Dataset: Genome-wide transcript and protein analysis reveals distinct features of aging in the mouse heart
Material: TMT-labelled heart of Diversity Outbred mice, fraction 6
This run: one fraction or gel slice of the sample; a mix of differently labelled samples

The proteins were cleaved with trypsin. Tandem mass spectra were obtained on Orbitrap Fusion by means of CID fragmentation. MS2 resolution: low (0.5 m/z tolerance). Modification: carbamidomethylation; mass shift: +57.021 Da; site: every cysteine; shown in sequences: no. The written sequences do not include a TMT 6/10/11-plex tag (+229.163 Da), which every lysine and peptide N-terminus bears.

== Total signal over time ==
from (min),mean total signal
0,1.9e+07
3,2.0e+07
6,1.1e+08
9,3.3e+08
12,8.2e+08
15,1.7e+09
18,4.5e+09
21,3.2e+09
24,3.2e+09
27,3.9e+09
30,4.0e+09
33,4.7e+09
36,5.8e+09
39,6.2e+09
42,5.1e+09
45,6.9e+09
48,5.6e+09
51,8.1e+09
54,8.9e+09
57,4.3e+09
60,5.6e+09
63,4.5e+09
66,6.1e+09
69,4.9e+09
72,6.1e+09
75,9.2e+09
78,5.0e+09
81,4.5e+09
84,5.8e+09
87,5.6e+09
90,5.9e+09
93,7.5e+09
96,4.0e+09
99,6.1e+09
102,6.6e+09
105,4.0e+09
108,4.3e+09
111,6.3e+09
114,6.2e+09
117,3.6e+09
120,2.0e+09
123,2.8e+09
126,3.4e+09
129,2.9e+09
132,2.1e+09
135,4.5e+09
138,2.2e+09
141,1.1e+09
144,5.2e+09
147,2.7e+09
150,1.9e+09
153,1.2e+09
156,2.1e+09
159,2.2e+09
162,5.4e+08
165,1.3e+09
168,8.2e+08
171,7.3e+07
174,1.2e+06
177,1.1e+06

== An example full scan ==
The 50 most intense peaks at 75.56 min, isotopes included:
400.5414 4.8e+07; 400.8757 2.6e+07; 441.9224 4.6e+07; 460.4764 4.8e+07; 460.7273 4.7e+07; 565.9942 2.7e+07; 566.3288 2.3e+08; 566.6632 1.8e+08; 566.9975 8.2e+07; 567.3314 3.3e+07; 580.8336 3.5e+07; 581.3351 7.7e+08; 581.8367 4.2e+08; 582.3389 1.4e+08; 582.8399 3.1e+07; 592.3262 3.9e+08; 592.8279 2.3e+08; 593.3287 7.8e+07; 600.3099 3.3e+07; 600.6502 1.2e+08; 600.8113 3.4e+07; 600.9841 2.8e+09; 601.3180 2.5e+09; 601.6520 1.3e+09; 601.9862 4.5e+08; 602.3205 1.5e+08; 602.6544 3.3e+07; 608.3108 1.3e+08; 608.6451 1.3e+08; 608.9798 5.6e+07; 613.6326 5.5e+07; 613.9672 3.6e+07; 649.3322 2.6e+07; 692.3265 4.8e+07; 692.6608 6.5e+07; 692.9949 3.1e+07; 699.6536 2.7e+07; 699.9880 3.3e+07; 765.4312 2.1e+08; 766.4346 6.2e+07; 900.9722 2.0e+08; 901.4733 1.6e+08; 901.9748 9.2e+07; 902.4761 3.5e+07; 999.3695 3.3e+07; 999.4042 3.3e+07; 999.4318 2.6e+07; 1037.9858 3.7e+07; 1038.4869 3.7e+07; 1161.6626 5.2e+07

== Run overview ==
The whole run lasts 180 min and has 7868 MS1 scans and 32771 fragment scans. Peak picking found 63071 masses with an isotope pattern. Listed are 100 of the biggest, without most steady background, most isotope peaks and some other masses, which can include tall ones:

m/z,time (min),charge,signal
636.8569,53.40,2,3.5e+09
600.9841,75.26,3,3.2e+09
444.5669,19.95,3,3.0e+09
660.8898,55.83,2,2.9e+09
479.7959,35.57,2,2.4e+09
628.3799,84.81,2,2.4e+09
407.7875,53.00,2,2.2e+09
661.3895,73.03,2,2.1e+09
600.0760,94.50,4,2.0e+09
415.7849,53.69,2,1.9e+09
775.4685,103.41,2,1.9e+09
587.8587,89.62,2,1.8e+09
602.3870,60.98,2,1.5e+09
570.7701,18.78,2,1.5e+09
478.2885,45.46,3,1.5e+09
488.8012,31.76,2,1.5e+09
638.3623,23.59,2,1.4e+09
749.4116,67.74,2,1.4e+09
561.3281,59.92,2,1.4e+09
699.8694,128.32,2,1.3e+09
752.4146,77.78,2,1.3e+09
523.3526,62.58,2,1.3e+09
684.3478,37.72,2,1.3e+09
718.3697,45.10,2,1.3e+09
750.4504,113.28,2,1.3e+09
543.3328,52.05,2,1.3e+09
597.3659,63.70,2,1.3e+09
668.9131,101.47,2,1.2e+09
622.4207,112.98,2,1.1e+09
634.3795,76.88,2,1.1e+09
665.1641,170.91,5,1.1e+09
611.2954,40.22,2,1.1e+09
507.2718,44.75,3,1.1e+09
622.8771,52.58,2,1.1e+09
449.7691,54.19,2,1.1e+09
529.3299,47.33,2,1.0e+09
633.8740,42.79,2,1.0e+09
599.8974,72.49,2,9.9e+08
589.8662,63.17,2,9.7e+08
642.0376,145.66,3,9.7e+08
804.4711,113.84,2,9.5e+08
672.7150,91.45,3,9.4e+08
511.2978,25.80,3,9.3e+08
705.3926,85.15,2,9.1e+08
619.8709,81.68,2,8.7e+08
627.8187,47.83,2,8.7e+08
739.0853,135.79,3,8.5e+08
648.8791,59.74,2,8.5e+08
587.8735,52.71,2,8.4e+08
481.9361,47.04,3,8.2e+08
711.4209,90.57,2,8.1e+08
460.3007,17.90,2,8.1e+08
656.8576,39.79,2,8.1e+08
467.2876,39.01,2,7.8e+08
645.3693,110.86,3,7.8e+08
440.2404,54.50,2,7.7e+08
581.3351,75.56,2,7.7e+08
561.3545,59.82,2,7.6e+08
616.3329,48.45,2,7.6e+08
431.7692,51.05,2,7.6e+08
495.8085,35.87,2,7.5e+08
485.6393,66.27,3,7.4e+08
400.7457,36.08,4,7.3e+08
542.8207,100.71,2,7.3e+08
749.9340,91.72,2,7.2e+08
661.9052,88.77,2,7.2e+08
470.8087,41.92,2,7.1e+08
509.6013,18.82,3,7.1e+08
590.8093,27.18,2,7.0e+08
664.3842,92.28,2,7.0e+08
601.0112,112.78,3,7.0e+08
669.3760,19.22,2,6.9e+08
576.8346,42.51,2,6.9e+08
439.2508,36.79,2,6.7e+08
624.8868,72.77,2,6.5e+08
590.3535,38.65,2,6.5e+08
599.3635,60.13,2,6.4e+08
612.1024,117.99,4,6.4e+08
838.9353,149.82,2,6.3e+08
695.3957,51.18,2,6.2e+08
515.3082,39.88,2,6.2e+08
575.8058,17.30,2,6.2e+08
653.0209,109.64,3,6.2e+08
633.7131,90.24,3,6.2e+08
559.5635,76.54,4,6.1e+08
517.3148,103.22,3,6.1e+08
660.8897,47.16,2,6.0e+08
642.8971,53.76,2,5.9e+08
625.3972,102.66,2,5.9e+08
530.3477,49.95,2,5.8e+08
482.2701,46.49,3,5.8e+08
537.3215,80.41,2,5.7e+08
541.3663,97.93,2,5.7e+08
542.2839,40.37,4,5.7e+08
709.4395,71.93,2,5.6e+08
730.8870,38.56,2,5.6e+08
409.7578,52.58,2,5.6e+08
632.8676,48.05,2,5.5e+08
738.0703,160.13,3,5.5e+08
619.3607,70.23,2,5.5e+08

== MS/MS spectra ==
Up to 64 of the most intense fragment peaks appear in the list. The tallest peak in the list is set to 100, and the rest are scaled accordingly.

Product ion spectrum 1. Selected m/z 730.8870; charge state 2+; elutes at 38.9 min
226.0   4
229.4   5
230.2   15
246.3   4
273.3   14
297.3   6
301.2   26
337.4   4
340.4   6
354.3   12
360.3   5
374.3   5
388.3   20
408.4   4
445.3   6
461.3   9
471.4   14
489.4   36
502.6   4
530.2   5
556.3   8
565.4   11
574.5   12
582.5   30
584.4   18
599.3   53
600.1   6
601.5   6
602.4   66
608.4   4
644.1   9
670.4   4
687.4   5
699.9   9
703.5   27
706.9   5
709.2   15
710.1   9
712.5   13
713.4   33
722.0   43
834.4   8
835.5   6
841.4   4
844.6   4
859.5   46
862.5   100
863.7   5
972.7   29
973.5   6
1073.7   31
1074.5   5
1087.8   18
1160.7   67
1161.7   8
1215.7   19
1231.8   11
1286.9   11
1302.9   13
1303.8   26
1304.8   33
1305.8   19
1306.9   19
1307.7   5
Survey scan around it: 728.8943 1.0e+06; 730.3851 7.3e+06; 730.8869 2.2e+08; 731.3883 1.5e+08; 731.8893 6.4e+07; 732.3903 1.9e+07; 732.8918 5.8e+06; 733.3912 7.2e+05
Peptide matches:
#1 ASTIEMPQQAR [0.99]
Source protein: Phospholamban (Pln, P61014)
Fragment assignments:
226.0   4 (?)
229.4   5 (?)
230.2   15 (?)
246.3   4 (y(2))
273.3   14 (a(1))
297.3   6 (?)
301.2   26 (b(1))
337.4   4 (?)
340.4   6 (?)
354.3   12 (?)
360.3   5 (a(2))
374.3   5 (y(3))
388.3   20 (b(2))
408.4   4 (?)
445.3   6 (?)
461.3   9 (a(3))
471.4   14 (b(3)-H2O)
489.4   36 (b(3))
502.6   4 (?)
530.2   5 (?)
556.3   8 (?)
565.4   11 (?)
574.5   12 (a(4))
582.5   30 (y(5)-NH3)
584.4   18 (b(4)-H2O)
599.3   53 (y(5))
600.1   6 (y(5) 13C)
601.5   6 (?)
602.4   66 (b(4))
608.4   4 (?)
644.1   9 (?)
670.4   4 (?)
687.4   5 (?)
699.9   9 (?)
703.5   27 (a(5))
706.9   5 (?)
709.2   15 (?)
710.1   9 (?)
712.5   13 (y(6)-H2O)
713.4   33 (y(6)-NH3 or b(5)-H2O)
722.0   43 (parent-H2O 2+)
834.4   8 (?)
835.5   6 (?)
841.4   4 (y(7)-H2O)
844.6   4 (b(6)-H2O)
859.5   46 (y(7))
862.5   100 (b(6))
863.7   5 (b(6) 13C)
972.7   29 (y(8))
973.5   6 (y(8) 13C)
1073.7   31 (y(9))
1074.5   5 (?)
1087.8   18 (b(8))
1160.7   67 (y(10))
1161.7   8 (y(10) 13C)
1215.7   19 (b(9))
1231.8   11 (?)
1286.9   11 (b(10))
1302.9   13 (?)
1303.8   26 (?)
1304.8   33 (?)
1305.8   19 (?)
1306.9   19 (?)
1307.7   5 (?)

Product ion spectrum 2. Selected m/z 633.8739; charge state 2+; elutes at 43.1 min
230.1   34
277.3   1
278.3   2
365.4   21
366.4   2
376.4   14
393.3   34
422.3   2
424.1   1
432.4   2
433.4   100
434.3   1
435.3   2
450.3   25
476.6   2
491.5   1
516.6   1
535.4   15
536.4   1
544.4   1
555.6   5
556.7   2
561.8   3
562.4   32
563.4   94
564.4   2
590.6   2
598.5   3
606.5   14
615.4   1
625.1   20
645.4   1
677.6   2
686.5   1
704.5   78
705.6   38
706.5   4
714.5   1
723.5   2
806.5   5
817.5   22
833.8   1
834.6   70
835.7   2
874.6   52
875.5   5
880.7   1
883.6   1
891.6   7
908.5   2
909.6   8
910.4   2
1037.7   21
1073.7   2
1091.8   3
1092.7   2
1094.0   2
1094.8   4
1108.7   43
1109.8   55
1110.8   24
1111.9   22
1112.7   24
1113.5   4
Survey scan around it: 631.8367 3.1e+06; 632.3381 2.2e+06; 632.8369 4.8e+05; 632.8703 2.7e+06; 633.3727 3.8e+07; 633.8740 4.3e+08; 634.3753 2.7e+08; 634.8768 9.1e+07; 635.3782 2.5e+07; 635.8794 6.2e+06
Peptide matches:
#1 YGLAAEGK [0.99]
Source protein: Myosin-binding protein C, cardiac-type (Mybpc3, O70468)
Fragment assignments:
230.1   34 (?)
277.3   1 (?)
278.3   2 (?)
365.4   21 (a(1))
366.4   2 (?)
376.4   14 (y(1))
393.3   34 (b(1))
422.3   2 (?)
424.1   1 (?)
432.4   2 (b(2)-H2O)
433.4   100 (y(2))
434.3   1 (y(2) 13C)
435.3   2 (?)
450.3   25 (b(2))
476.6   2 (?)
491.5   1 (?)
516.6   1 (?)
535.4   15 (a(3))
536.4   1 (?)
544.4   1 (?)
555.6   5 (?)
556.7   2 (?)
561.8   3 (?)
562.4   32 (y(3))
563.4   94 (b(3))
564.4   2 (b(3) 13C)
590.6   2 (?)
598.5   3 (?)
606.5   14 (a(4))
615.4   1 (?)
625.1   20 (parent-H2O 2+)
645.4   1 (?)
677.6   2 (?)
686.5   1 (?)
704.5   78 (y(5))
705.6   38 (y(5) 13C)
706.5   4 (?)
714.5   1 (?)
723.5   2 (?)
806.5   5 (a(6))
817.5   22 (y(6))
833.8   1 (?)
834.6   70 (b(6))
835.7   2 (b(6) 13C)
874.6   52 (y(7))
875.5   5 (y(7) 13C)
880.7   1 (?)
883.6   1 (?)
891.6   7 (b(7))
908.5   2 (?)
909.6   8 (?)
910.4   2 (?)
1037.7   21 (?)
1073.7   2 (?)
1091.8   3 (?)
1092.7   2 (?)
1094.0   2 (?)
1094.8   4 (?)
1108.7   43 (?)
1109.8   55 (?)
1110.8   24 (?)
1111.9   22 (?)
1112.7   24 (?)
1113.5   4 (?)

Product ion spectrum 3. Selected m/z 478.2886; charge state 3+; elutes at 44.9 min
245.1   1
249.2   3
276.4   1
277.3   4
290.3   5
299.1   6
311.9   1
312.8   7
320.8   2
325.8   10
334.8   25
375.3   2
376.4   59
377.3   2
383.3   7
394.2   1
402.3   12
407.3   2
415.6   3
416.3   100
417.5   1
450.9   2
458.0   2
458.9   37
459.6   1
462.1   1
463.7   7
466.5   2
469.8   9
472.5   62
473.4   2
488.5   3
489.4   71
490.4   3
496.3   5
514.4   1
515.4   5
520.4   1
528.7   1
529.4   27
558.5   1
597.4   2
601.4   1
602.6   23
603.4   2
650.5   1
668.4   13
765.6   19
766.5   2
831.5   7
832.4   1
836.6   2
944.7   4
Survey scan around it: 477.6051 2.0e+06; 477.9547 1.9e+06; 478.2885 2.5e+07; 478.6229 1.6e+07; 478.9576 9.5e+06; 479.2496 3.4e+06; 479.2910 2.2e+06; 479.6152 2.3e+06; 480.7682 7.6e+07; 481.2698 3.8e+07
Peptide matches:
#1 EHTAYLIK [0.99]
Source protein: Cytochrome b-c1 complex subunit 1, mitochondrial (Uqcrc1, Q9CZ13)
Fragment assignments:
245.1   1 (?)
249.2   3 (?)
276.4   1 (?)
277.3   4 (?)
290.3   5 (?)
299.1   6 (?)
311.9   1 (?)
312.8   7 (?)
320.8   2 (?)
325.8   10 (b(4)-H2O 2+)
334.8   25 (b(4) 2+)
375.3   2 (?)
376.4   59 (y(1))
377.3   2 (y(1) 13C)
383.3   7 (y(4) 2+)
394.2   1 (?)
402.3   12 (?)
407.3   2 (?)
415.6   3 (?)
416.3   100 (b(5) 2+)
417.5   1 (?)
450.9   2 (?)
458.0   2 (?)
458.9   37 (?)
459.6   1 (?)
462.1   1 (?)
463.7   7 (?)
466.5   2 (?)
469.8   9 (?)
472.5   62 (parent-H2O 3+)
473.4   2 (?)
488.5   3 (?)
489.4   71 (y(2))
490.4   3 (y(2) 13C)
496.3   5 (b(2))
514.4   1 (?)
515.4   5 (?)
520.4   1 (?)
528.7   1 (?)
529.4   27 (?)
558.5   1 (?)
597.4   2 (b(3))
601.4   1 (?)
602.6   23 (y(3))
603.4   2 (y(3) 13C)
650.5   1 (?)
668.4   13 (b(4))
765.6   19 (y(4))
766.5   2 (y(4) 13C)
831.5   7 (b(5))
832.4   1 (b(5) 13C)
836.6   2 (y(5))
944.7   4 (b(6))

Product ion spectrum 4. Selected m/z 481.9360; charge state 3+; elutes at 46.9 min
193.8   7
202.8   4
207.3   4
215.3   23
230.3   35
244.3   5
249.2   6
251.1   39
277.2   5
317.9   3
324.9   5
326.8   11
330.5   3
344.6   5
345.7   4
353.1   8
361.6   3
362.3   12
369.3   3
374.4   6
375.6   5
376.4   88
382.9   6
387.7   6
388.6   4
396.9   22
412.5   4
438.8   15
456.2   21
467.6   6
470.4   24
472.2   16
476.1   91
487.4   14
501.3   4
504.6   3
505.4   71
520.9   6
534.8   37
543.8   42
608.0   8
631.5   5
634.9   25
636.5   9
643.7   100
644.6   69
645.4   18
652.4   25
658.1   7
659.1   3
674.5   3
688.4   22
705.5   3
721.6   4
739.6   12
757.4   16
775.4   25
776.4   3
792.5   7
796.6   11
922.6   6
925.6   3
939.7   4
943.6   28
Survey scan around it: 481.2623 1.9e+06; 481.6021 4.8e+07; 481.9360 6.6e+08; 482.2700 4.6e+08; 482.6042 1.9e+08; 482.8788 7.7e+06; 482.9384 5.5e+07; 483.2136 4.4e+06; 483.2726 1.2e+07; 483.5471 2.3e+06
Peptide matches:
#1 RDFGSFEK [0.99]
Source protein: Superoxide dismutase [Mn], mitochondrial (Sod2, P09671)
Fragment assignments:
193.8   7 (b(1) 2+)
202.8   4 (?)
207.3   4 (?)
215.3   23 (?)
230.3   35 (?)
244.3   5 (?)
249.2   6 (?)
251.1   39 (b(2) 2+)
277.2   5 (?)
317.9   3 (?)
324.9   5 (b(3) 2+)
326.8   11 (y(3) 2+)
330.5   3 (?)
344.6   5 (?)
345.7   4 (?)
353.1   8 (?)
361.6   3 (?)
362.3   12 (?)
369.3   3 (?)
374.4   6 (?)
375.6   5 (?)
376.4   88 (y(1))
382.9   6 (?)
387.7   6 (?)
388.6   4 (?)
396.9   22 (b(5) 2+)
412.5   4 (?)
438.8   15 (?)
456.2   21 (?)
467.6   6 (?)
470.4   24 (b(6) 2+)
472.2   16 (y(6) 2+)
476.1   91 (parent-H2O 3+)
487.4   14 (y(2)-H2O)
501.3   4 (b(2))
504.6   3 (?)
505.4   71 (y(2))
520.9   6 (?)
534.8   37 (b(7) 2+)
543.8   42 (?)
608.0   8 (?)
631.5   5 (b(3)-NH3)
634.9   25 (?)
636.5   9 (?)
643.7   100 (?)
644.6   69 (?)
645.4   18 (?)
652.4   25 (y(3))
658.1   7 (?)
659.1   3 (?)
674.5   3 (?)
688.4   22 (b(4)-NH3)
705.5   3 (b(4))
721.6   4 (?)
739.6   12 (y(4))
757.4   16 (?)
775.4   25 (?)
776.4   3 (?)
792.5   7 (b(5))
796.6   11 (y(5))
922.6   6 (?)
925.6   3 (y(6)-H2O)
939.7   4 (b(6))
943.6   28 (y(6))

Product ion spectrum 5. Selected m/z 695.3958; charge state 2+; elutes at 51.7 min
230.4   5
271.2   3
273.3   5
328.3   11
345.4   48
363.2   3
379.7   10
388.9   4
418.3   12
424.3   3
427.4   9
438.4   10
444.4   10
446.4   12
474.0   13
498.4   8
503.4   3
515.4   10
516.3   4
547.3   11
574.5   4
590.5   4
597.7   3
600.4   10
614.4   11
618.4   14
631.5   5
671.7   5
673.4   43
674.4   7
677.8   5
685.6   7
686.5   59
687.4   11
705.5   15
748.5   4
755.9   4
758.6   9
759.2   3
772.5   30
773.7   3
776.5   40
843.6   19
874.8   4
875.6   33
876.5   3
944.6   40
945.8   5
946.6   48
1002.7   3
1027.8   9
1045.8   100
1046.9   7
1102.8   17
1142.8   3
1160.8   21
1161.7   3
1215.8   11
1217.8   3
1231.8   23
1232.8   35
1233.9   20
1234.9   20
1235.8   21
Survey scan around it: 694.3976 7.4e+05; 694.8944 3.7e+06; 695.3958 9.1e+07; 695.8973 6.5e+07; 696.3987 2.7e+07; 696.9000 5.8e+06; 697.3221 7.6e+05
Peptide matches:
#1 DTTASAVAVGLR [0.99]
Source protein: Trifunctional enzyme subunit alpha, mitochondrial (Hadha, Q8BMS1)
Fragment assignments:
230.4   5 (?)
271.2   3 (y(2)-NH3)
273.3   5 (?)
328.3   11 (y(3)-NH3)
345.4   48 (y(3))
363.2   3 (?)
379.7   10 (?)
388.9   4 (?)
418.3   12 (a(2))
424.3   3 (?)
427.4   9 (y(4)-NH3)
438.4   10 (?)
444.4   10 (y(4))
446.4   12 (b(2))
474.0   13 (?)
498.4   8 (y(5)-NH3)
503.4   3 (?)
515.4   10 (y(5))
516.3   4 (y(5) 13C)
547.3   11 (b(3))
574.5   4 (?)
590.5   4 (a(4))
597.7   3 (?)
600.4   10 (b(4)-H2O)
614.4   11 (y(6))
618.4   14 (b(4))
631.5   5 (?)
671.7   5 (?)
673.4   43 (?)
674.4   7 (?)
677.8   5 (?)
685.6   7 (y(7))
686.5   59 (parent-H2O 2+)
687.4   11 (?)
705.5   15 (b(5))
748.5   4 (a(6))
755.9   4 (?)
758.6   9 (?)
759.2   3 (?)
772.5   30 (y(8))
773.7   3 (y(8) 13C)
776.5   40 (b(6))
843.6   19 (y(9))
874.8   4 (?)
875.6   33 (b(7))
876.5   3 (b(7) 13C)
944.6   40 (y(10))
945.8   5 (y(10) 13C)
946.6   48 (b(8))
1002.7   3 (?)
1027.8   9 (?)
1045.8   100 (y(11))
1046.9   7 (y(11) 13C)
1102.8   17 (b(10))
1142.8   3 (?)
1160.8   21 (?)
1161.7   3 (?)
1215.8   11 (b(11))
1217.8   3 (?)
1231.8   23 (?)
1232.8   35 (?)
1233.9   20 (?)
1234.9   20 (?)
1235.8   21 (?)

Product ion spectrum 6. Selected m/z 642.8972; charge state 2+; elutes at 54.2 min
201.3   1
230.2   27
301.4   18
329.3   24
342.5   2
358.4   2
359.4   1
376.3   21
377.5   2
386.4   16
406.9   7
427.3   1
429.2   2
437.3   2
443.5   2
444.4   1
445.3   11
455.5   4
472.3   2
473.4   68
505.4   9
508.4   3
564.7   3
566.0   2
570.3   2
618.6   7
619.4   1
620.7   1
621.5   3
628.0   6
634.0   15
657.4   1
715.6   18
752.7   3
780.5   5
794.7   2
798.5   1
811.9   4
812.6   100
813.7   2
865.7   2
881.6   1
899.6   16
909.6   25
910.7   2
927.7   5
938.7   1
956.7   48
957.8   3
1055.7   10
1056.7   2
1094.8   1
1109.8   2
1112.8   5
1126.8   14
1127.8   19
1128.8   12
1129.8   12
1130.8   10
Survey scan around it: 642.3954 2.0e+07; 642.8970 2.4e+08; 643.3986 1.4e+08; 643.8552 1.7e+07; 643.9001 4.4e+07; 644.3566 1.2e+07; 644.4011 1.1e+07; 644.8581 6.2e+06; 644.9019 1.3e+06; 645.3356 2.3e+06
Peptide matches:
#1 VGSPPLEK [0.99]
Source protein: Trifunctional enzyme subunit beta, mitochondrial (Hadhb, Q99JY0)
Fragment assignments:
201.3   1 (?)
230.2   27 (?)
301.4   18 (a(1))
329.3   24 (b(1))
342.5   2 (?)
358.4   2 (?)
359.4   1 (?)
376.3   21 (y(1))
377.5   2 (y(1) 13C)
386.4   16 (b(2))
406.9   7 (y(5) 2+)
427.3   1 (?)
429.2   2 (?)
437.3   2 (?)
443.5   2 (?)
444.4   1 (?)
445.3   11 (a(3))
455.5   4 (b(3)-H2O)
472.3   2 (?)
473.4   68 (b(3))
505.4   9 (y(2))
508.4   3 (?)
564.7   3 (?)
566.0   2 (?)
570.3   2 (?)
618.6   7 (y(3))
619.4   1 (y(3) 13C)
620.7   1 (?)
621.5   3 (?)
628.0   6 (?)
634.0   15 (parent-H2O 2+)
657.4   1 (?)
715.6   18 (y(4))
752.7   3 (?)
780.5   5 (b(6))
794.7   2 (y(5)-H2O)
798.5   1 (?)
811.9   4 (?)
812.6   100 (y(5))
813.7   2 (y(5) 13C)
865.7   2 (?)
881.6   1 (?)
899.6   16 (y(6))
909.6   25 (b(7))
910.7   2 (b(7) 13C)
927.7   5 (?)
938.7   1 (?)
956.7   48 (y(7))
957.8   3 (y(7) 13C)
1055.7   10 (?)
1056.7   2 (?)
1094.8   1 (?)
1109.8   2 (?)
1112.8   5 (?)
1126.8   14 (?)
1127.8   19 (?)
1128.8   12 (?)
1129.8   12 (?)
1130.8   10 (?)

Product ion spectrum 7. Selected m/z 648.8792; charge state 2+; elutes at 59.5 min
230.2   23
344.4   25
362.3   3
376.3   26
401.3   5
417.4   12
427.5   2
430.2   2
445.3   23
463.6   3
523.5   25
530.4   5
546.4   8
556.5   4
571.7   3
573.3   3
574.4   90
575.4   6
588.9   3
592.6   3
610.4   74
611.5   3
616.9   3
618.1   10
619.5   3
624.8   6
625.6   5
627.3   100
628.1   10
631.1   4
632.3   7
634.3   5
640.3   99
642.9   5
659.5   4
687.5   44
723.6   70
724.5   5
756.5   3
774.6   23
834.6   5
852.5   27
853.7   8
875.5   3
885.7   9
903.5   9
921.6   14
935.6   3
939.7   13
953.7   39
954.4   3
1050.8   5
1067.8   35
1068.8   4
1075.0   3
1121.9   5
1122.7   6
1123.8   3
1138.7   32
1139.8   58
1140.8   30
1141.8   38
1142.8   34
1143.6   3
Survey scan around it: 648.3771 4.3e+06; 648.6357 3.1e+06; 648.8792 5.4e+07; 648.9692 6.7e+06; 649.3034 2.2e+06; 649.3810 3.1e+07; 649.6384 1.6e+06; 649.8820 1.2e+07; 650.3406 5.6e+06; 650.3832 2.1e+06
Peptide matches:
#1 NTEISFK [0.99]
Source protein: Fatty acid-binding protein, adipocyte (Fabp4, P04117) (or a close relative)
Fragment assignments:
230.2   23 (?)
344.4   25 (b(1))
362.3   3 (y(4) 2+)
376.3   26 (y(1))
401.3   5 (?)
417.4   12 (a(2))
427.5   2 (?)
430.2   2 (?)
445.3   23 (b(2))
463.6   3 (?)
523.5   25 (y(2))
530.4   5 (?)
546.4   8 (a(3))
556.5   4 (b(3)-H2O)
571.7   3 (?)
573.3   3 (?)
574.4   90 (b(3))
575.4   6 (b(3) 13C)
588.9   3 (?)
592.6   3 (?)
610.4   74 (y(3))
611.5   3 (y(3) 13C)
616.9   3 (?)
618.1   10 (?)
619.5   3 (?)
624.8   6 (?)
625.6   5 (?)
627.3   100 (?)
628.1   10 (?)
631.1   4 (?)
632.3   7 (?)
634.3   5 (?)
640.3   99 (parent-H2O 2+)
642.9   5 (?)
659.5   4 (a(4))
687.5   44 (b(4))
723.6   70 (y(4))
724.5   5 (y(4) 13C)
756.5   3 (b(5)-H2O)
774.6   23 (b(5))
834.6   5 (y(5)-H2O)
852.5   27 (y(5))
853.7   8 (y(5) 13C)
875.5   3 (?)
885.7   9 (?)
903.5   9 (b(6)-H2O)
921.6   14 (b(6))
935.6   3 (y(6)-H2O)
939.7   13 (?)
953.7   39 (y(6))
954.4   3 (?)
1050.8   5 (?)
1067.8   35 (?)
1068.8   4 (?)
1075.0   3 (?)
1121.9   5 (?)
1122.7   6 (?)
1123.8   3 (?)
1138.7   32 (?)
1139.8   58 (?)
1140.8   30 (?)
1141.8   38 (?)
1142.8   34 (?)
1143.6   3 (?)

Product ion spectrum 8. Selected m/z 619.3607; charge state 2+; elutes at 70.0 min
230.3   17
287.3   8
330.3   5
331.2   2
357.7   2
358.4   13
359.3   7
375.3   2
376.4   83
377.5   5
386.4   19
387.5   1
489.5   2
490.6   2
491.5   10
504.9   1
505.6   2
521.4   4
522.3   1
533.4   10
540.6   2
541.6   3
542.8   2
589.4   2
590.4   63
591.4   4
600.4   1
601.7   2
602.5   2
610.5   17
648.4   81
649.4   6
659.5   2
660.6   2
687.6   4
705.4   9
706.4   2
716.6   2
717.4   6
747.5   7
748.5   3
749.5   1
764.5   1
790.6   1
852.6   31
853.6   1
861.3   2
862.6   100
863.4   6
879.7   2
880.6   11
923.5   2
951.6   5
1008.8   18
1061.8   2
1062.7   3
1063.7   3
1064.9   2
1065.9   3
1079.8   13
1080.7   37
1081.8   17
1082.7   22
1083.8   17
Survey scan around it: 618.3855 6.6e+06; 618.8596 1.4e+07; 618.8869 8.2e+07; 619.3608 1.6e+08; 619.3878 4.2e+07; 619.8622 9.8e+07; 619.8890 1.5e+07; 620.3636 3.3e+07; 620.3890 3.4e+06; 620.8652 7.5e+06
Peptide matches:
#1 GVFDVDK [0.99]
Source protein: Succinyl-CoA:3-ketoacid coenzyme A transferase 1, mitochondrial (Oxct1, Q9D0K2)
Fragment assignments:
230.3   17 (?)
287.3   8 (b(1))
330.3   5 (?)
331.2   2 (?)
357.7   2 (?)
358.4   13 (a(2) or y(1)-H2O)
359.3   7 (?)
375.3   2 (?)
376.4   83 (y(1))
377.5   5 (y(1) 13C)
386.4   19 (b(2))
387.5   1 (b(2) 13C)
489.5   2 (?)
490.6   2 (?)
491.5   10 (y(2))
504.9   1 (?)
505.6   2 (?)
521.4   4 (?)
522.3   1 (?)
533.4   10 (b(3))
540.6   2 (?)
541.6   3 (?)
542.8   2 (?)
589.4   2 (?)
590.4   63 (y(3))
591.4   4 (y(3) 13C)
600.4   1 (?)
601.7   2 (?)
602.5   2 (?)
610.5   17 (parent-H2O 2+)
648.4   81 (b(4))
649.4   6 (b(4) 13C)
659.5   2 (?)
660.6   2 (?)
687.6   4 (y(4)-H2O)
705.4   9 (y(4))
706.4   2 (y(4) 13C)
716.6   2 (?)
717.4   6 (?)
747.5   7 (b(5))
748.5   3 (b(5) 13C)
749.5   1 (?)
764.5   1 (?)
790.6   1 (?)
852.6   31 (y(5))
853.6   1 (y(5) 13C)
861.3   2 (?)
862.6   100 (b(6))
863.4   6 (b(6) 13C)
879.7   2 (?)
880.6   11 (?)
923.5   2 (?)
951.6   5 (y(6))
1008.8   18 (?)
1061.8   2 (?)
1062.7   3 (?)
1063.7   3 (?)
1064.9   2 (?)
1065.9   3 (?)
1079.8   13 (?)
1080.7   37 (?)
1081.8   17 (?)
1082.7   22 (?)
1083.8   17 (?)

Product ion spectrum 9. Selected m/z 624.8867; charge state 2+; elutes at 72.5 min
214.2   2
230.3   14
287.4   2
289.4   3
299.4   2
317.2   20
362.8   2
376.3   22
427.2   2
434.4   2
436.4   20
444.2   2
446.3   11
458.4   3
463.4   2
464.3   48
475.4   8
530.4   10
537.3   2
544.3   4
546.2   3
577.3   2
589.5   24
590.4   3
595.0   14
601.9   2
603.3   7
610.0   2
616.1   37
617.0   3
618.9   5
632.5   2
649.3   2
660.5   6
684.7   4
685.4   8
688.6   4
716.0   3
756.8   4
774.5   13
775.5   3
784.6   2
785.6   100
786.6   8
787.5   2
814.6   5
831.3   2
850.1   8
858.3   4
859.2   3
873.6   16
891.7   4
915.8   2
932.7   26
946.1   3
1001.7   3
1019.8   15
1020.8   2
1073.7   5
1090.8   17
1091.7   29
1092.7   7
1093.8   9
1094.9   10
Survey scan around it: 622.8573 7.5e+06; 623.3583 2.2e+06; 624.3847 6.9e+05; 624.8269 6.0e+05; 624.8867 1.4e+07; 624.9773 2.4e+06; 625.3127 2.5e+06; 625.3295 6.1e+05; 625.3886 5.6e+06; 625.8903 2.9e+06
Peptide matches:
#1 SFPVNVK [0.99]
Source protein: Titin (Ttn, A2ASS6)
Fragment assignments:
214.2   2 (?)
230.3   14 (?)
287.4   2 (?)
289.4   3 (a(1))
299.4   2 (?)
317.2   20 (b(1))
362.8   2 (?)
376.3   22 (y(1))
427.2   2 (?)
434.4   2 (?)
436.4   20 (a(2))
444.2   2 (?)
446.3   11 (b(2)-H2O)
458.4   3 (y(2)-NH3)
463.4   2 (?)
464.3   48 (b(2))
475.4   8 (y(2))
530.4   10 (?)
537.3   2 (?)
544.3   4 (?)
546.2   3 (?)
577.3   2 (?)
589.5   24 (y(3))
590.4   3 (y(3) 13C)
595.0   14 (?)
601.9   2 (?)
603.3   7 (?)
610.0   2 (?)
616.1   37 (parent-H2O 2+)
617.0   3 (?)
618.9   5 (?)
632.5   2 (a(4))
649.3   2 (?)
660.5   6 (b(4))
684.7   4 (?)
685.4   8 (?)
688.6   4 (y(4))
716.0   3 (?)
756.8   4 (?)
774.5   13 (b(5))
775.5   3 (b(5) 13C)
784.6   2 (?)
785.6   100 (y(5))
786.6   8 (y(5) 13C)
787.5   2 (?)
814.6   5 (?)
831.3   2 (?)
850.1   8 (?)
858.3   4 (?)
859.2   3 (?)
873.6   16 (b(6))
891.7   4 (?)
915.8   2 (?)
932.7   26 (y(6))
946.1   3 (?)
1001.7   3 (?)
1019.8   15 (?)
1020.8   2 (?)
1073.7   5 (?)
1090.8   17 (?)
1091.7   29 (?)
1092.7   7 (?)
1093.8   9 (?)
1094.9   10 (?)

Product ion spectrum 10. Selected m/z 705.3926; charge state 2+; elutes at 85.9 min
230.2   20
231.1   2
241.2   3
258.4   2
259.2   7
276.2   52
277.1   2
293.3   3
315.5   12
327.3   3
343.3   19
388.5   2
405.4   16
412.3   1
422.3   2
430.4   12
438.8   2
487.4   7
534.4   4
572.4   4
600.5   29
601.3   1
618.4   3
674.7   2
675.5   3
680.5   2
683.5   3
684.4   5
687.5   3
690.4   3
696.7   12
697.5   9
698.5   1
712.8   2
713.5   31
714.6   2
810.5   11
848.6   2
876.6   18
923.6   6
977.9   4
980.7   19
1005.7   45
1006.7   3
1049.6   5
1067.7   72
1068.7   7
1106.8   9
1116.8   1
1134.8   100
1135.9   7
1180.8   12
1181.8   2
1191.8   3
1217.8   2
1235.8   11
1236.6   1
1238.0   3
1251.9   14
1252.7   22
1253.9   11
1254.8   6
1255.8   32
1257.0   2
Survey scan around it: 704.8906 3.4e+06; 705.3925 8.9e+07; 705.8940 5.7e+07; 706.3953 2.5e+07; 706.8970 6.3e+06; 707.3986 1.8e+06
Peptide matches:
#1 ISGLIYEETR [0.99]
Source protein: Histone H4 (H4c1, P62806)
Fragment assignments:
230.2   20 (?)
231.1   2 (?)
241.2   3 (?)
258.4   2 (?)
259.2   7 (y(2)-NH3)
276.2   52 (y(2))
277.1   2 (?)
293.3   3 (?)
315.5   12 (a(1))
327.3   3 (?)
343.3   19 (b(1))
388.5   2 (?)
405.4   16 (y(3))
412.3   1 (?)
422.3   2 (?)
430.4   12 (b(2))
438.8   2 (?)
487.4   7 (b(3))
534.4   4 (?)
572.4   4 (?)
600.5   29 (b(4))
601.3   1 (b(4) 13C)
618.4   3 (?)
674.7   2 (?)
675.5   3 (?)
680.5   2 (y(5)-NH3)
683.5   3 (?)
684.4   5 (?)
687.5   3 (?)
690.4   3 (?)
696.7   12 (parent-H2O 2+)
697.5   9 (?)
698.5   1 (?)
712.8   2 (?)
713.5   31 (b(5))
714.6   2 (b(5) 13C)
810.5   11 (y(6))
848.6   2 (?)
876.6   18 (b(6))
923.6   6 (y(7))
977.9   4 (?)
980.7   19 (y(8))
1005.7   45 (b(7))
1006.7   3 (b(7) 13C)
1049.6   5 (y(9)-H2O)
1067.7   72 (y(9))
1068.7   7 (y(9) 13C)
1106.8   9 (a(8))
1116.8   1 (?)
1134.8   100 (b(8))
1135.9   7 (b(8) 13C)
1180.8   12 (?)
1181.8   2 (?)
1191.8   3 (?)
1217.8   2 (b(9)-H2O)
1235.8   11 (b(9))
1236.6   1 (b(9) 13C)
1238.0   3 (?)
1251.9   14 (?)
1252.7   22 (?)
1253.9   11 (?)
1254.8   6 (?)
1255.8   32 (?)
1257.0   2 (?)

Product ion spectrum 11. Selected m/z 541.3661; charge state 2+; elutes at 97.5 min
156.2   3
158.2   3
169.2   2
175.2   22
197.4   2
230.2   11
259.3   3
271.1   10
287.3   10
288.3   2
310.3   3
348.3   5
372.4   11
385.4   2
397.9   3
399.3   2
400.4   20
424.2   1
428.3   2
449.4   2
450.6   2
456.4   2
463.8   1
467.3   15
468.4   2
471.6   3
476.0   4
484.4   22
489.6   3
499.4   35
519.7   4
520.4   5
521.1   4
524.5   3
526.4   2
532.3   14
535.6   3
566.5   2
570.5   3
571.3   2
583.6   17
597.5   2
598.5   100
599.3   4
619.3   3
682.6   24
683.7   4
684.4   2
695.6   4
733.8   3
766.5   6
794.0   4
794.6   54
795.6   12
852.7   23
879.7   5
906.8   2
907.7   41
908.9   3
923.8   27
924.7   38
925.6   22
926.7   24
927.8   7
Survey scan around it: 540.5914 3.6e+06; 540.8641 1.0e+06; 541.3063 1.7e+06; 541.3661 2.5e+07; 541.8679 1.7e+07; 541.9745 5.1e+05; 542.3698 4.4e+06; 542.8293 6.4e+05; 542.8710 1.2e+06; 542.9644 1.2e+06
Peptide matches:
#1 GLVVPVIR [0.99]
Source protein: Dihydrolipoyllysine-residue succinyltransferase component of 2-oxoglutarate dehydrogenase complex, mitochondrial (Dlst, Q9D2G2)
Fragment assignments:
156.2   3 (?)
158.2   3 (y(1)-NH3)
169.2   2 (?)
175.2   22 (y(1))
197.4   2 (?)
230.2   11 (?)
259.3   3 (a(1))
271.1   10 (?)
287.3   10 (b(1))
288.3   2 (?)
310.3   3 (?)
348.3   5 (?)
372.4   11 (a(2))
385.4   2 (?)
397.9   3 (?)
399.3   2 (?)
400.4   20 (b(2))
424.2   1 (?)
428.3   2 (?)
449.4   2 (?)
450.6   2 (?)
456.4   2 (?)
463.8   1 (?)
467.3   15 (y(4)-NH3)
468.4   2 (y(4)-NH3 13C)
471.6   3 (a(3))
476.0   4 (?)
484.4   22 (y(4))
489.6   3 (?)
499.4   35 (b(3))
519.7   4 (?)
520.4   5 (?)
521.1   4 (?)
524.5   3 (?)
526.4   2 (?)
532.3   14 (parent-H2O 2+)
535.6   3 (?)
566.5   2 (?)
570.5   3 (a(4))
571.3   2 (?)
583.6   17 (y(5))
597.5   2 (?)
598.5   100 (b(4))
599.3   4 (b(4) 13C)
619.3   3 (?)
682.6   24 (y(6))
683.7   4 (y(6) 13C)
684.4   2 (?)
695.6   4 (b(5))
733.8   3 (?)
766.5   6 (?)
794.0   4 (?)
794.6   54 (b(6))
795.6   12 (y(7))
852.7   23 (?)
879.7   5 (a(7))
906.8   2 (?)
907.7   41 (b(7))
908.9   3 (b(7) 13C)
923.8   27 (?)
924.7   38 (?)
925.6   22 (?)
926.7   24 (?)
927.8   7 (?)

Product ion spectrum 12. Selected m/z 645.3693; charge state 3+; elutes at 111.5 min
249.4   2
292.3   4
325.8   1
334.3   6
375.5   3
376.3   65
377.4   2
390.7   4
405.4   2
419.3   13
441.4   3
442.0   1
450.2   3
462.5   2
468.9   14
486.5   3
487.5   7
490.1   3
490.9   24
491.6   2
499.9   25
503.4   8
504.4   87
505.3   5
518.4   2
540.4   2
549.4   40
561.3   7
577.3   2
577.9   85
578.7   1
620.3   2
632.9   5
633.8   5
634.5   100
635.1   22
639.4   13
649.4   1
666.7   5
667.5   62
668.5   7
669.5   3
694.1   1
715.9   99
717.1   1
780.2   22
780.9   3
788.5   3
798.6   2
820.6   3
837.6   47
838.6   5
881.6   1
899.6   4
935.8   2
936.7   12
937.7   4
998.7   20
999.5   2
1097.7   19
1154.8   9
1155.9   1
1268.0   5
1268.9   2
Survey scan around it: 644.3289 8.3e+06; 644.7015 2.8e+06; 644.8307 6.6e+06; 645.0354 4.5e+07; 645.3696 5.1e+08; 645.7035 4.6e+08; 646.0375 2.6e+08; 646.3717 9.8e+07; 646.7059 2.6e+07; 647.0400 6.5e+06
Peptide matches:
#1 DPLNETVVGLYQK [0.99]
Source protein: Myosin-6 (Myh6, Q02566) (or a close relative)
Fragment assignments:
249.4   2 (?)
292.3   4 (?)
325.8   1 (?)
334.3   6 (y(3) 2+)
375.5   3 (?)
376.3   65 (y(1))
377.4   2 (y(1) 13C)
390.7   4 (?)
405.4   2 (?)
419.3   13 (y(5) 2+)
441.4   3 (b(6)-H2O 2+)
442.0   1 (?)
450.2   3 (b(6) 2+)
462.5   2 (?)
468.9   14 (y(6) 2+)
486.5   3 (?)
487.5   7 (y(2)-NH3)
490.1   3 (?)
490.9   24 (b(7)-H2O 2+)
491.6   2 (?)
499.9   25 (b(7) 2+)
503.4   8 (?)
504.4   87 (y(2))
505.3   5 (y(2) 13C)
518.4   2 (?)
540.4   2 (b(8)-H2O 2+)
549.4   40 (b(8) 2+)
561.3   7 (?)
577.3   2 (?)
577.9   85 (b(9) 2+)
578.7   1 (?)
620.3   2 (?)
632.9   5 (?)
633.8   5 (?)
634.5   100 (b(10) 2+)
635.1   22 (?)
639.4   13 (parent-H2O 3+)
649.4   1 (?)
666.7   5 (?)
667.5   62 (y(3))
668.5   7 (y(3) 13C)
669.5   3 (b(4))
694.1   1 (?)
715.9   99 (b(11) 2+)
717.1   1 (?)
780.2   22 (b(12) 2+)
780.9   3 (?)
788.5   3 (?)
798.6   2 (?)
820.6   3 (y(5)-NH3)
837.6   47 (y(5))
838.6   5 (y(5) 13C)
881.6   1 (?)
899.6   4 (b(6))
935.8   2 (?)
936.7   12 (y(6))
937.7   4 (y(6) 13C)
998.7   20 (b(7))
999.5   2 (b(7) 13C)
1097.7   19 (b(8))
1154.8   9 (b(9))
1155.9   1 (b(9) 13C)
1268.0   5 (?)
1268.9   2 (?)

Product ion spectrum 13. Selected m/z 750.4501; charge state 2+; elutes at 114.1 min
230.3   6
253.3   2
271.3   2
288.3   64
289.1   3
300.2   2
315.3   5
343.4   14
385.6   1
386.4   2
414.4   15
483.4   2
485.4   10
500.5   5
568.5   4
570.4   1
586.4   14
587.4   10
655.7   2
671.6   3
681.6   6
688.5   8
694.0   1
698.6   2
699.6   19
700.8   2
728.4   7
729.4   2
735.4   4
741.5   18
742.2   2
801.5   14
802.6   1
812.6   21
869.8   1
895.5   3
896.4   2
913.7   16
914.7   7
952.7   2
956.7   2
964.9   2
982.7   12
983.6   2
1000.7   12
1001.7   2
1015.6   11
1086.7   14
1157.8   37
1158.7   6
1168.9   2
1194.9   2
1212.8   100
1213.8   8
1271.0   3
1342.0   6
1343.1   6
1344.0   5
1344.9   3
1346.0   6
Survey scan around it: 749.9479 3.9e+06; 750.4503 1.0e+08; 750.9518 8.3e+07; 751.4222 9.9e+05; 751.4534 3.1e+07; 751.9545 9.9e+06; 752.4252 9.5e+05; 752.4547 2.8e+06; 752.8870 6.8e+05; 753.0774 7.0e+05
Peptide matches:
#1 IAATILTSPDLR [0.99]
Source protein: Aspartate aminotransferase, mitochondrial (Got2, P05202)
Fragment assignments:
230.3   6 (?)
253.3   2 (?)
271.3   2 (y(2)-NH3)
288.3   64 (y(2))
289.1   3 (?)
300.2   2 (?)
315.3   5 (a(1))
343.4   14 (b(1))
385.6   1 (?)
386.4   2 (?)
414.4   15 (b(2))
483.4   2 (y(4)-NH3)
485.4   10 (b(3))
500.5   5 (y(4))
568.5   4 (b(4)-H2O)
570.4   1 (y(5)-NH3)
586.4   14 (b(4))
587.4   10 (y(5))
655.7   2 (?)
671.6   3 (a(5))
681.6   6 (b(5)-H2O)
688.5   8 (y(6))
694.0   1 (?)
698.6   2 (?)
699.6   19 (b(5))
700.8   2 (?)
728.4   7 (?)
729.4   2 (?)
735.4   4 (?)
741.5   18 (parent-H2O 2+)
742.2   2 (?)
801.5   14 (y(7))
802.6   1 (y(7) 13C)
812.6   21 (b(6))
869.8   1 (?)
895.5   3 (b(7)-H2O)
896.4   2 (b(7)-H2O 13C)
913.7   16 (b(7))
914.7   7 (?)
952.7   2 (?)
956.7   2 (?)
964.9   2 (?)
982.7   12 (b(8)-H2O)
983.6   2 (b(8)-H2O 13C)
1000.7   12 (b(8))
1001.7   2 (b(8) 13C)
1015.6   11 (y(9))
1086.7   14 (y(10))
1157.8   37 (y(11))
1158.7   6 (y(11) 13C)
1168.9   2 (?)
1194.9   2 (?)
1212.8   100 (b(10))
1213.8   8 (b(10) 13C)
1271.0   3 (?)
1342.0   6 (?)
1343.1   6 (?)
1344.0   5 (?)
1344.9   3 (?)
1346.0   6 (?)

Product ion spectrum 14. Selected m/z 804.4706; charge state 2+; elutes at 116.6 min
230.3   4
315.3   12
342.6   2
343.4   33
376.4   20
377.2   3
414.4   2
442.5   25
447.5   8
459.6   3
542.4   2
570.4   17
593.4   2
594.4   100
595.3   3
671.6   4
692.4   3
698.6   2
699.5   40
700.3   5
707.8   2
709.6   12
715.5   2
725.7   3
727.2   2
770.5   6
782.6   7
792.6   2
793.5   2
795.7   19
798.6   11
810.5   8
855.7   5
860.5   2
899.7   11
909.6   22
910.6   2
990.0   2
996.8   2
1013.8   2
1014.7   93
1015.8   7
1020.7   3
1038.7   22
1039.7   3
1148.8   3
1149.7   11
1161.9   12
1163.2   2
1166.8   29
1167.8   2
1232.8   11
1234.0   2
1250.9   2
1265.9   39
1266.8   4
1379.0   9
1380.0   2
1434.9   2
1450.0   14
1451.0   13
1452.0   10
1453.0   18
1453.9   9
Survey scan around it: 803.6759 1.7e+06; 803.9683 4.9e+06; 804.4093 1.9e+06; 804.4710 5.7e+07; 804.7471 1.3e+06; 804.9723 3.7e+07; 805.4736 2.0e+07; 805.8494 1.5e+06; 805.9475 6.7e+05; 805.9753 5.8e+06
Peptide matches:
#1 LVQEVTDFAK [0.99]
Source protein: Albumin (Alb, P07724)
Fragment assignments:
230.3   4 (?)
315.3   12 (a(1))
342.6   2 (?)
343.4   33 (b(1))
376.4   20 (y(1))
377.2   3 (y(1) 13C)
414.4   2 (a(2))
442.5   25 (b(2))
447.5   8 (y(2))
459.6   3 (?)
542.4   2 (a(3))
570.4   17 (b(3))
593.4   2 (?)
594.4   100 (y(3))
595.3   3 (y(3) 13C)
671.6   4 (a(4))
692.4   3 (y(4)-NH3)
698.6   2 (?)
699.5   40 (b(4))
700.3   5 (b(4) 13C)
707.8   2 (?)
709.6   12 (y(4))
715.5   2 (?)
725.7   3 (?)
727.2   2 (?)
770.5   6 (a(5))
782.6   7 (?)
792.6   2 (y(5)-H2O)
793.5   2 (?)
795.7   19 (parent-H2O 2+)
798.6   11 (b(5))
810.5   8 (y(5))
855.7   5 (?)
860.5   2 (?)
899.7   11 (b(6))
909.6   22 (y(6))
910.6   2 (y(6) 13C)
990.0   2 (?)
996.8   2 (b(7)-H2O)
1013.8   2 (?)
1014.7   93 (b(7))
1015.8   7 (b(7) 13C)
1020.7   3 (y(7)-H2O)
1038.7   22 (y(7))
1039.7   3 (y(7) 13C)
1148.8   3 (y(8)-H2O)
1149.7   11 (y(8)-NH3)
1161.9   12 (b(8))
1163.2   2 (?)
1166.8   29 (y(8))
1167.8   2 (y(8) 13C)
1232.8   11 (b(9))
1234.0   2 (b(9) 13C)
1250.9   2 (?)
1265.9   39 (y(9))
1266.8   4 (y(9) 13C)
1379.0   9 (?)
1380.0   2 (?)
1434.9   2 (?)
1450.0   14 (?)
1451.0   13 (?)
1452.0   10 (?)
1453.0   18 (?)
1453.9   9 (?)

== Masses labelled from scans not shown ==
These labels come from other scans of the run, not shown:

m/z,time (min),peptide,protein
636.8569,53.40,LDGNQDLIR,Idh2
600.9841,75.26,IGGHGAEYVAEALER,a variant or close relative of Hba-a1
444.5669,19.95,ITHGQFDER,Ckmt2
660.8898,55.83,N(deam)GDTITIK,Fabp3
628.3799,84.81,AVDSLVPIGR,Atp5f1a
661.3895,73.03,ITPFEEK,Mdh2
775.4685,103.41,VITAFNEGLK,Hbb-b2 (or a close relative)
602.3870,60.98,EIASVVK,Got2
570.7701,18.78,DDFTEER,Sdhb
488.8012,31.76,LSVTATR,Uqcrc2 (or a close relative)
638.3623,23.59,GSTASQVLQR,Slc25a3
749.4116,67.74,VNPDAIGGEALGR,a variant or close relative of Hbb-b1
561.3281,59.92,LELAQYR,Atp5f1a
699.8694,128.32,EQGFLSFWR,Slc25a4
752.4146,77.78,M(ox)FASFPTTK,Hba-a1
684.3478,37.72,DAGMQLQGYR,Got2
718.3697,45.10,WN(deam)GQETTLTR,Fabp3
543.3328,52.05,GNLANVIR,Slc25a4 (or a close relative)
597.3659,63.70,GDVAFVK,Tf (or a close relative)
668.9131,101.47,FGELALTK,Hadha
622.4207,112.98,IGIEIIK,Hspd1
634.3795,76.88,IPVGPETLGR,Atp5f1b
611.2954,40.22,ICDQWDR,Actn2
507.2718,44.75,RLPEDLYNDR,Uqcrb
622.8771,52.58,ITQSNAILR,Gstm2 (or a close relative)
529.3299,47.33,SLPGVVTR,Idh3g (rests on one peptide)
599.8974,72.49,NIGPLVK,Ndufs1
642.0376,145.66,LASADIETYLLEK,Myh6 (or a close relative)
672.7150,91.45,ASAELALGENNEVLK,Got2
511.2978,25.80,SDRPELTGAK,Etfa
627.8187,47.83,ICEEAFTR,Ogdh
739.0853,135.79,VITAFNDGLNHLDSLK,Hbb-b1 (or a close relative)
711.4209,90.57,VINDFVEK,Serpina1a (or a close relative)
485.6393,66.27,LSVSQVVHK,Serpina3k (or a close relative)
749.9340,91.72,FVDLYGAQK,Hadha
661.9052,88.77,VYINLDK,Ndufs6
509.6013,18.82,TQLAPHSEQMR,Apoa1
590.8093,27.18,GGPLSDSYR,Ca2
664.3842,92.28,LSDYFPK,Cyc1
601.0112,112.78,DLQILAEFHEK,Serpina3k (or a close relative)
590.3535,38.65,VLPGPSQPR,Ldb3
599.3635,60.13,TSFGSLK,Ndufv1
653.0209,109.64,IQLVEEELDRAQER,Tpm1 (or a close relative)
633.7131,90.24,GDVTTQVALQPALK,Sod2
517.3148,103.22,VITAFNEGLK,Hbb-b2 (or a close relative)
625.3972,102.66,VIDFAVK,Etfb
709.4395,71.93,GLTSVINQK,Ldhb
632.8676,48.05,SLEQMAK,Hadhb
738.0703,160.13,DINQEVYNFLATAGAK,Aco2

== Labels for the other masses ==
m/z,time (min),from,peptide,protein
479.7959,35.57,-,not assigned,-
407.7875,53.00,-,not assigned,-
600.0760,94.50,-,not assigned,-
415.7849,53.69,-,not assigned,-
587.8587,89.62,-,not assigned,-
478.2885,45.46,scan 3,EHTAYLIK,Uqcrc1
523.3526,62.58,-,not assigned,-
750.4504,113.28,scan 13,IAATILTSPDLR,Got2
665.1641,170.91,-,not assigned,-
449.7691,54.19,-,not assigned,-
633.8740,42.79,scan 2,YGLAAEGK,Mybpc3
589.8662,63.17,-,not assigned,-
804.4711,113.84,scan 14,LVQEVTDFAK,Alb
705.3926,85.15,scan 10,ISGLIYEETR,H4c1
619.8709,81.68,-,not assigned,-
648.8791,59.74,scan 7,NTEISFK,Fabp4 (or a close relative)
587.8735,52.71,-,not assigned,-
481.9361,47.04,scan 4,RDFGSFEK,Sod2
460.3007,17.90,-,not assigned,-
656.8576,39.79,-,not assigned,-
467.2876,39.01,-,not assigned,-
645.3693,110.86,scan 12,DPLNETVVGLYQK,Myh6 (or a close relative)
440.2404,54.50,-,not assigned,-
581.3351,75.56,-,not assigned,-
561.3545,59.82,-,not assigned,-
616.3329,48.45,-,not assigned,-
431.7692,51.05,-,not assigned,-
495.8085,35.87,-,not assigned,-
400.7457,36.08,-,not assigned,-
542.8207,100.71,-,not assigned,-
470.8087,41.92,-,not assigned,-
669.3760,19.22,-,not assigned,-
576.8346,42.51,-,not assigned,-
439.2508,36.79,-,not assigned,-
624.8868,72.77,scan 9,SFPVNVK,Ttn
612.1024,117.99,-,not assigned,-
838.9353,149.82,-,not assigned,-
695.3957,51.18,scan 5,DTTASAVAVGLR,Hadha
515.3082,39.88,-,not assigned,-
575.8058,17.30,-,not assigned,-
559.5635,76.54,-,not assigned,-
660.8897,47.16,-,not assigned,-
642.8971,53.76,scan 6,VGSPPLEK,Hadhb
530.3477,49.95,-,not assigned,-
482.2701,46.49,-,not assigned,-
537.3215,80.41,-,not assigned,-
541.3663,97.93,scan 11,GLVVPVIR,Dlst
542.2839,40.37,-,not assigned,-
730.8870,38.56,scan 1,ASTIEMPQQAR,Pln
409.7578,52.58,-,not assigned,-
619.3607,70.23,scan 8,GVFDVDK,Oxct1

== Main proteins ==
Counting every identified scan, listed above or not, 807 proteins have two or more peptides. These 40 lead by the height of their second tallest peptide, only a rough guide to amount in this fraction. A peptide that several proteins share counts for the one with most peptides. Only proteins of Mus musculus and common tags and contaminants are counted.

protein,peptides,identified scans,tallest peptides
"ATP synthase F(1) complex subunit alpha, mitochondrial (Atp5f1a, Q03265)",31,68,3.0e+09 2.4e+09 1.4e+09
"Aspartate aminotransferase, mitochondrial (Got2, P05202)",16,48,1.5e+09 1.3e+09 1.3e+09
"Alpha globin 1 (Hba-a1, Q91VB8)",12,34,3.2e+09 1.3e+09 6.3e+07
"ADP/ATP translocase 1 (Slc25a4, P48962)",17,31,1.3e+09 1.3e+09 2.9e+08
"Fatty acid-binding protein, heart (Fabp3, P11404)",6,20,2.9e+09 1.3e+09 3.4e+08
"Hemoglobin subunit beta-1 (Hbb-b1, P02088)",25,81,1.4e+09 8.5e+08 2.0e+08
"Myosin-6 (Myh6, Q02566)",88,264,9.7e+08 7.8e+08 6.9e+08
"Trifunctional enzyme subunit alpha, mitochondrial (Hadha, Q8BMS1)",23,87,1.2e+09 7.2e+08 6.2e+08
"Serine protease inhibitor A3K (Serpina3k, P07759)",8,21,7.4e+08 7.0e+08 1.2e+08
"Superoxide dismutase [Mn], mitochondrial (Sod2, P09671)",4,7,8.2e+08 6.2e+08 2.5e+07
"Electron transfer flavoprotein subunit beta (Etfb, Q9DCW4)",7,12,6.2e+08 5.9e+08 2.2e+08
"Trifunctional enzyme subunit beta, mitochondrial (Hadhb, Q99JY0)",12,38,5.9e+08 5.5e+08 4.7e+08
"Isocitrate dehydrogenase [NADP], mitochondrial (Idh2, P54071)",18,52,3.5e+09 5.2e+08 1.4e+08
"Myosin-binding protein C, cardiac-type (Mybpc3, O70468)",19,29,1.0e+09 5.1e+08 2.1e+08
"Cytochrome b-c1 complex subunit 7 (Uqcrb, Q9D855)",5,10,1.1e+09 5.0e+08 9.8e+07
"Malate dehydrogenase, mitochondrial (Mdh2, P08249)",7,15,2.1e+09 4.6e+08 1.9e+08
"Actin, aortic smooth muscle (Acta2, P62737) (or a close relative)",22,115,4.8e+08 4.5e+08 3.4e+08
"LIM domain-binding protein 3 (Ldb3, Q9JKS4)",17,27,6.5e+08 4.5e+08 4.5e+07
"Titin (Ttn, A2ASS6)",266,380,6.5e+08 4.3e+08 3.4e+08
"L-lactate dehydrogenase B chain (Ldhb, P16125)",5,31,5.6e+08 4.3e+08 3.1e+08
"ATP synthase F(1) complex catalytic subunit beta, mitochondrial (Atp5f1b, P56480)",20,65,1.1e+09 4.1e+08 1.9e+08
"Phosphoglucomutase-1 (Pgm1, Q9D0F9)",6,9,4.0e+08 3.9e+08 2.2e+07
"NADH dehydrogenase [ubiquinone] iron-sulfur protein 2, mitochondrial (Ndufs2, Q91WD5)",7,18,5.0e+08 3.8e+08 6.3e+07
"Tropomyosin alpha-1 chain (Tpm1, P58771)",8,19,6.2e+08 3.5e+08 1.6e+08
"Aspartate aminotransferase, cytoplasmic (Got1, P05201)",6,11,4.0e+08 3.4e+08 3.2e+08
"Fructose-bisphosphate aldolase A (Aldoa, P05064)",14,49,3.4e+08 3.3e+08 2.0e+08
"Apolipoprotein A-I (Apoa1, Q00623)",5,12,7.1e+08 3.3e+08 1.2e+08
"Citrate synthase, mitochondrial (Cs, Q9CZU6)",9,41,3.3e+08 3.0e+08 2.7e+08
"Electron transfer flavoprotein subunit alpha, mitochondrial (Etfa, Q99LC5)",6,13,9.3e+08 2.9e+08 2.0e+08
"Very long-chain specific acyl-CoA dehydrogenase, mitochondrial (Acadvl, P50544)",14,22,4.8e+08 2.8e+08 1.4e+08
"Medium-chain specific acyl-CoA dehydrogenase, mitochondrial (Acadm, P45952)",10,15,2.9e+08 2.8e+08 1.2e+08
"Sarcoplasmic/endoplasmic reticulum calcium ATPase 2 (Atp2a2, O55143)",23,57,5.6e+08 2.6e+08 1.7e+08
"Myomesin-1 (Myom1, Q62234)",25,42,2.9e+08 2.5e+08 1.2e+08
"Aconitate hydratase, mitochondrial (Aco2, Q99KI0)",18,59,5.5e+08 2.4e+08 1.1e+08
"Methylmalonate-semialdehyde/malonate-semialdehyde dehydrogenase [acylating], mitochondrial (Aldh6a1, Q9EQ20)",7,11,2.6e+08 2.4e+08 8.1e+07
"Succinate dehydrogenase [ubiquinone] flavoprotein subunit, mitochondrial (Sdha, Q8K2B3)",15,25,2.5e+08 2.3e+08 2.2e+08
"Glyceraldehyde-3-phosphate dehydrogenase (Gapdh, P16858)",18,63,1.1e+09 2.2e+08 1.2e+08
"MICOS complex subunit Mic60 (Immt, Q8CAQ8)",11,18,5.0e+08 2.2e+08 1.6e+08
"Long-chain specific acyl-CoA dehydrogenase, mitochondrial (Acadl, P51174)",8,12,3.9e+08 2.2e+08 9.3e+07
"Succinate dehydrogenase [ubiquinone] iron-sulfur subunit, mitochondrial (Sdhb, Q9CQA3)",6,18,1.5e+09 2.1e+08 7.5e+07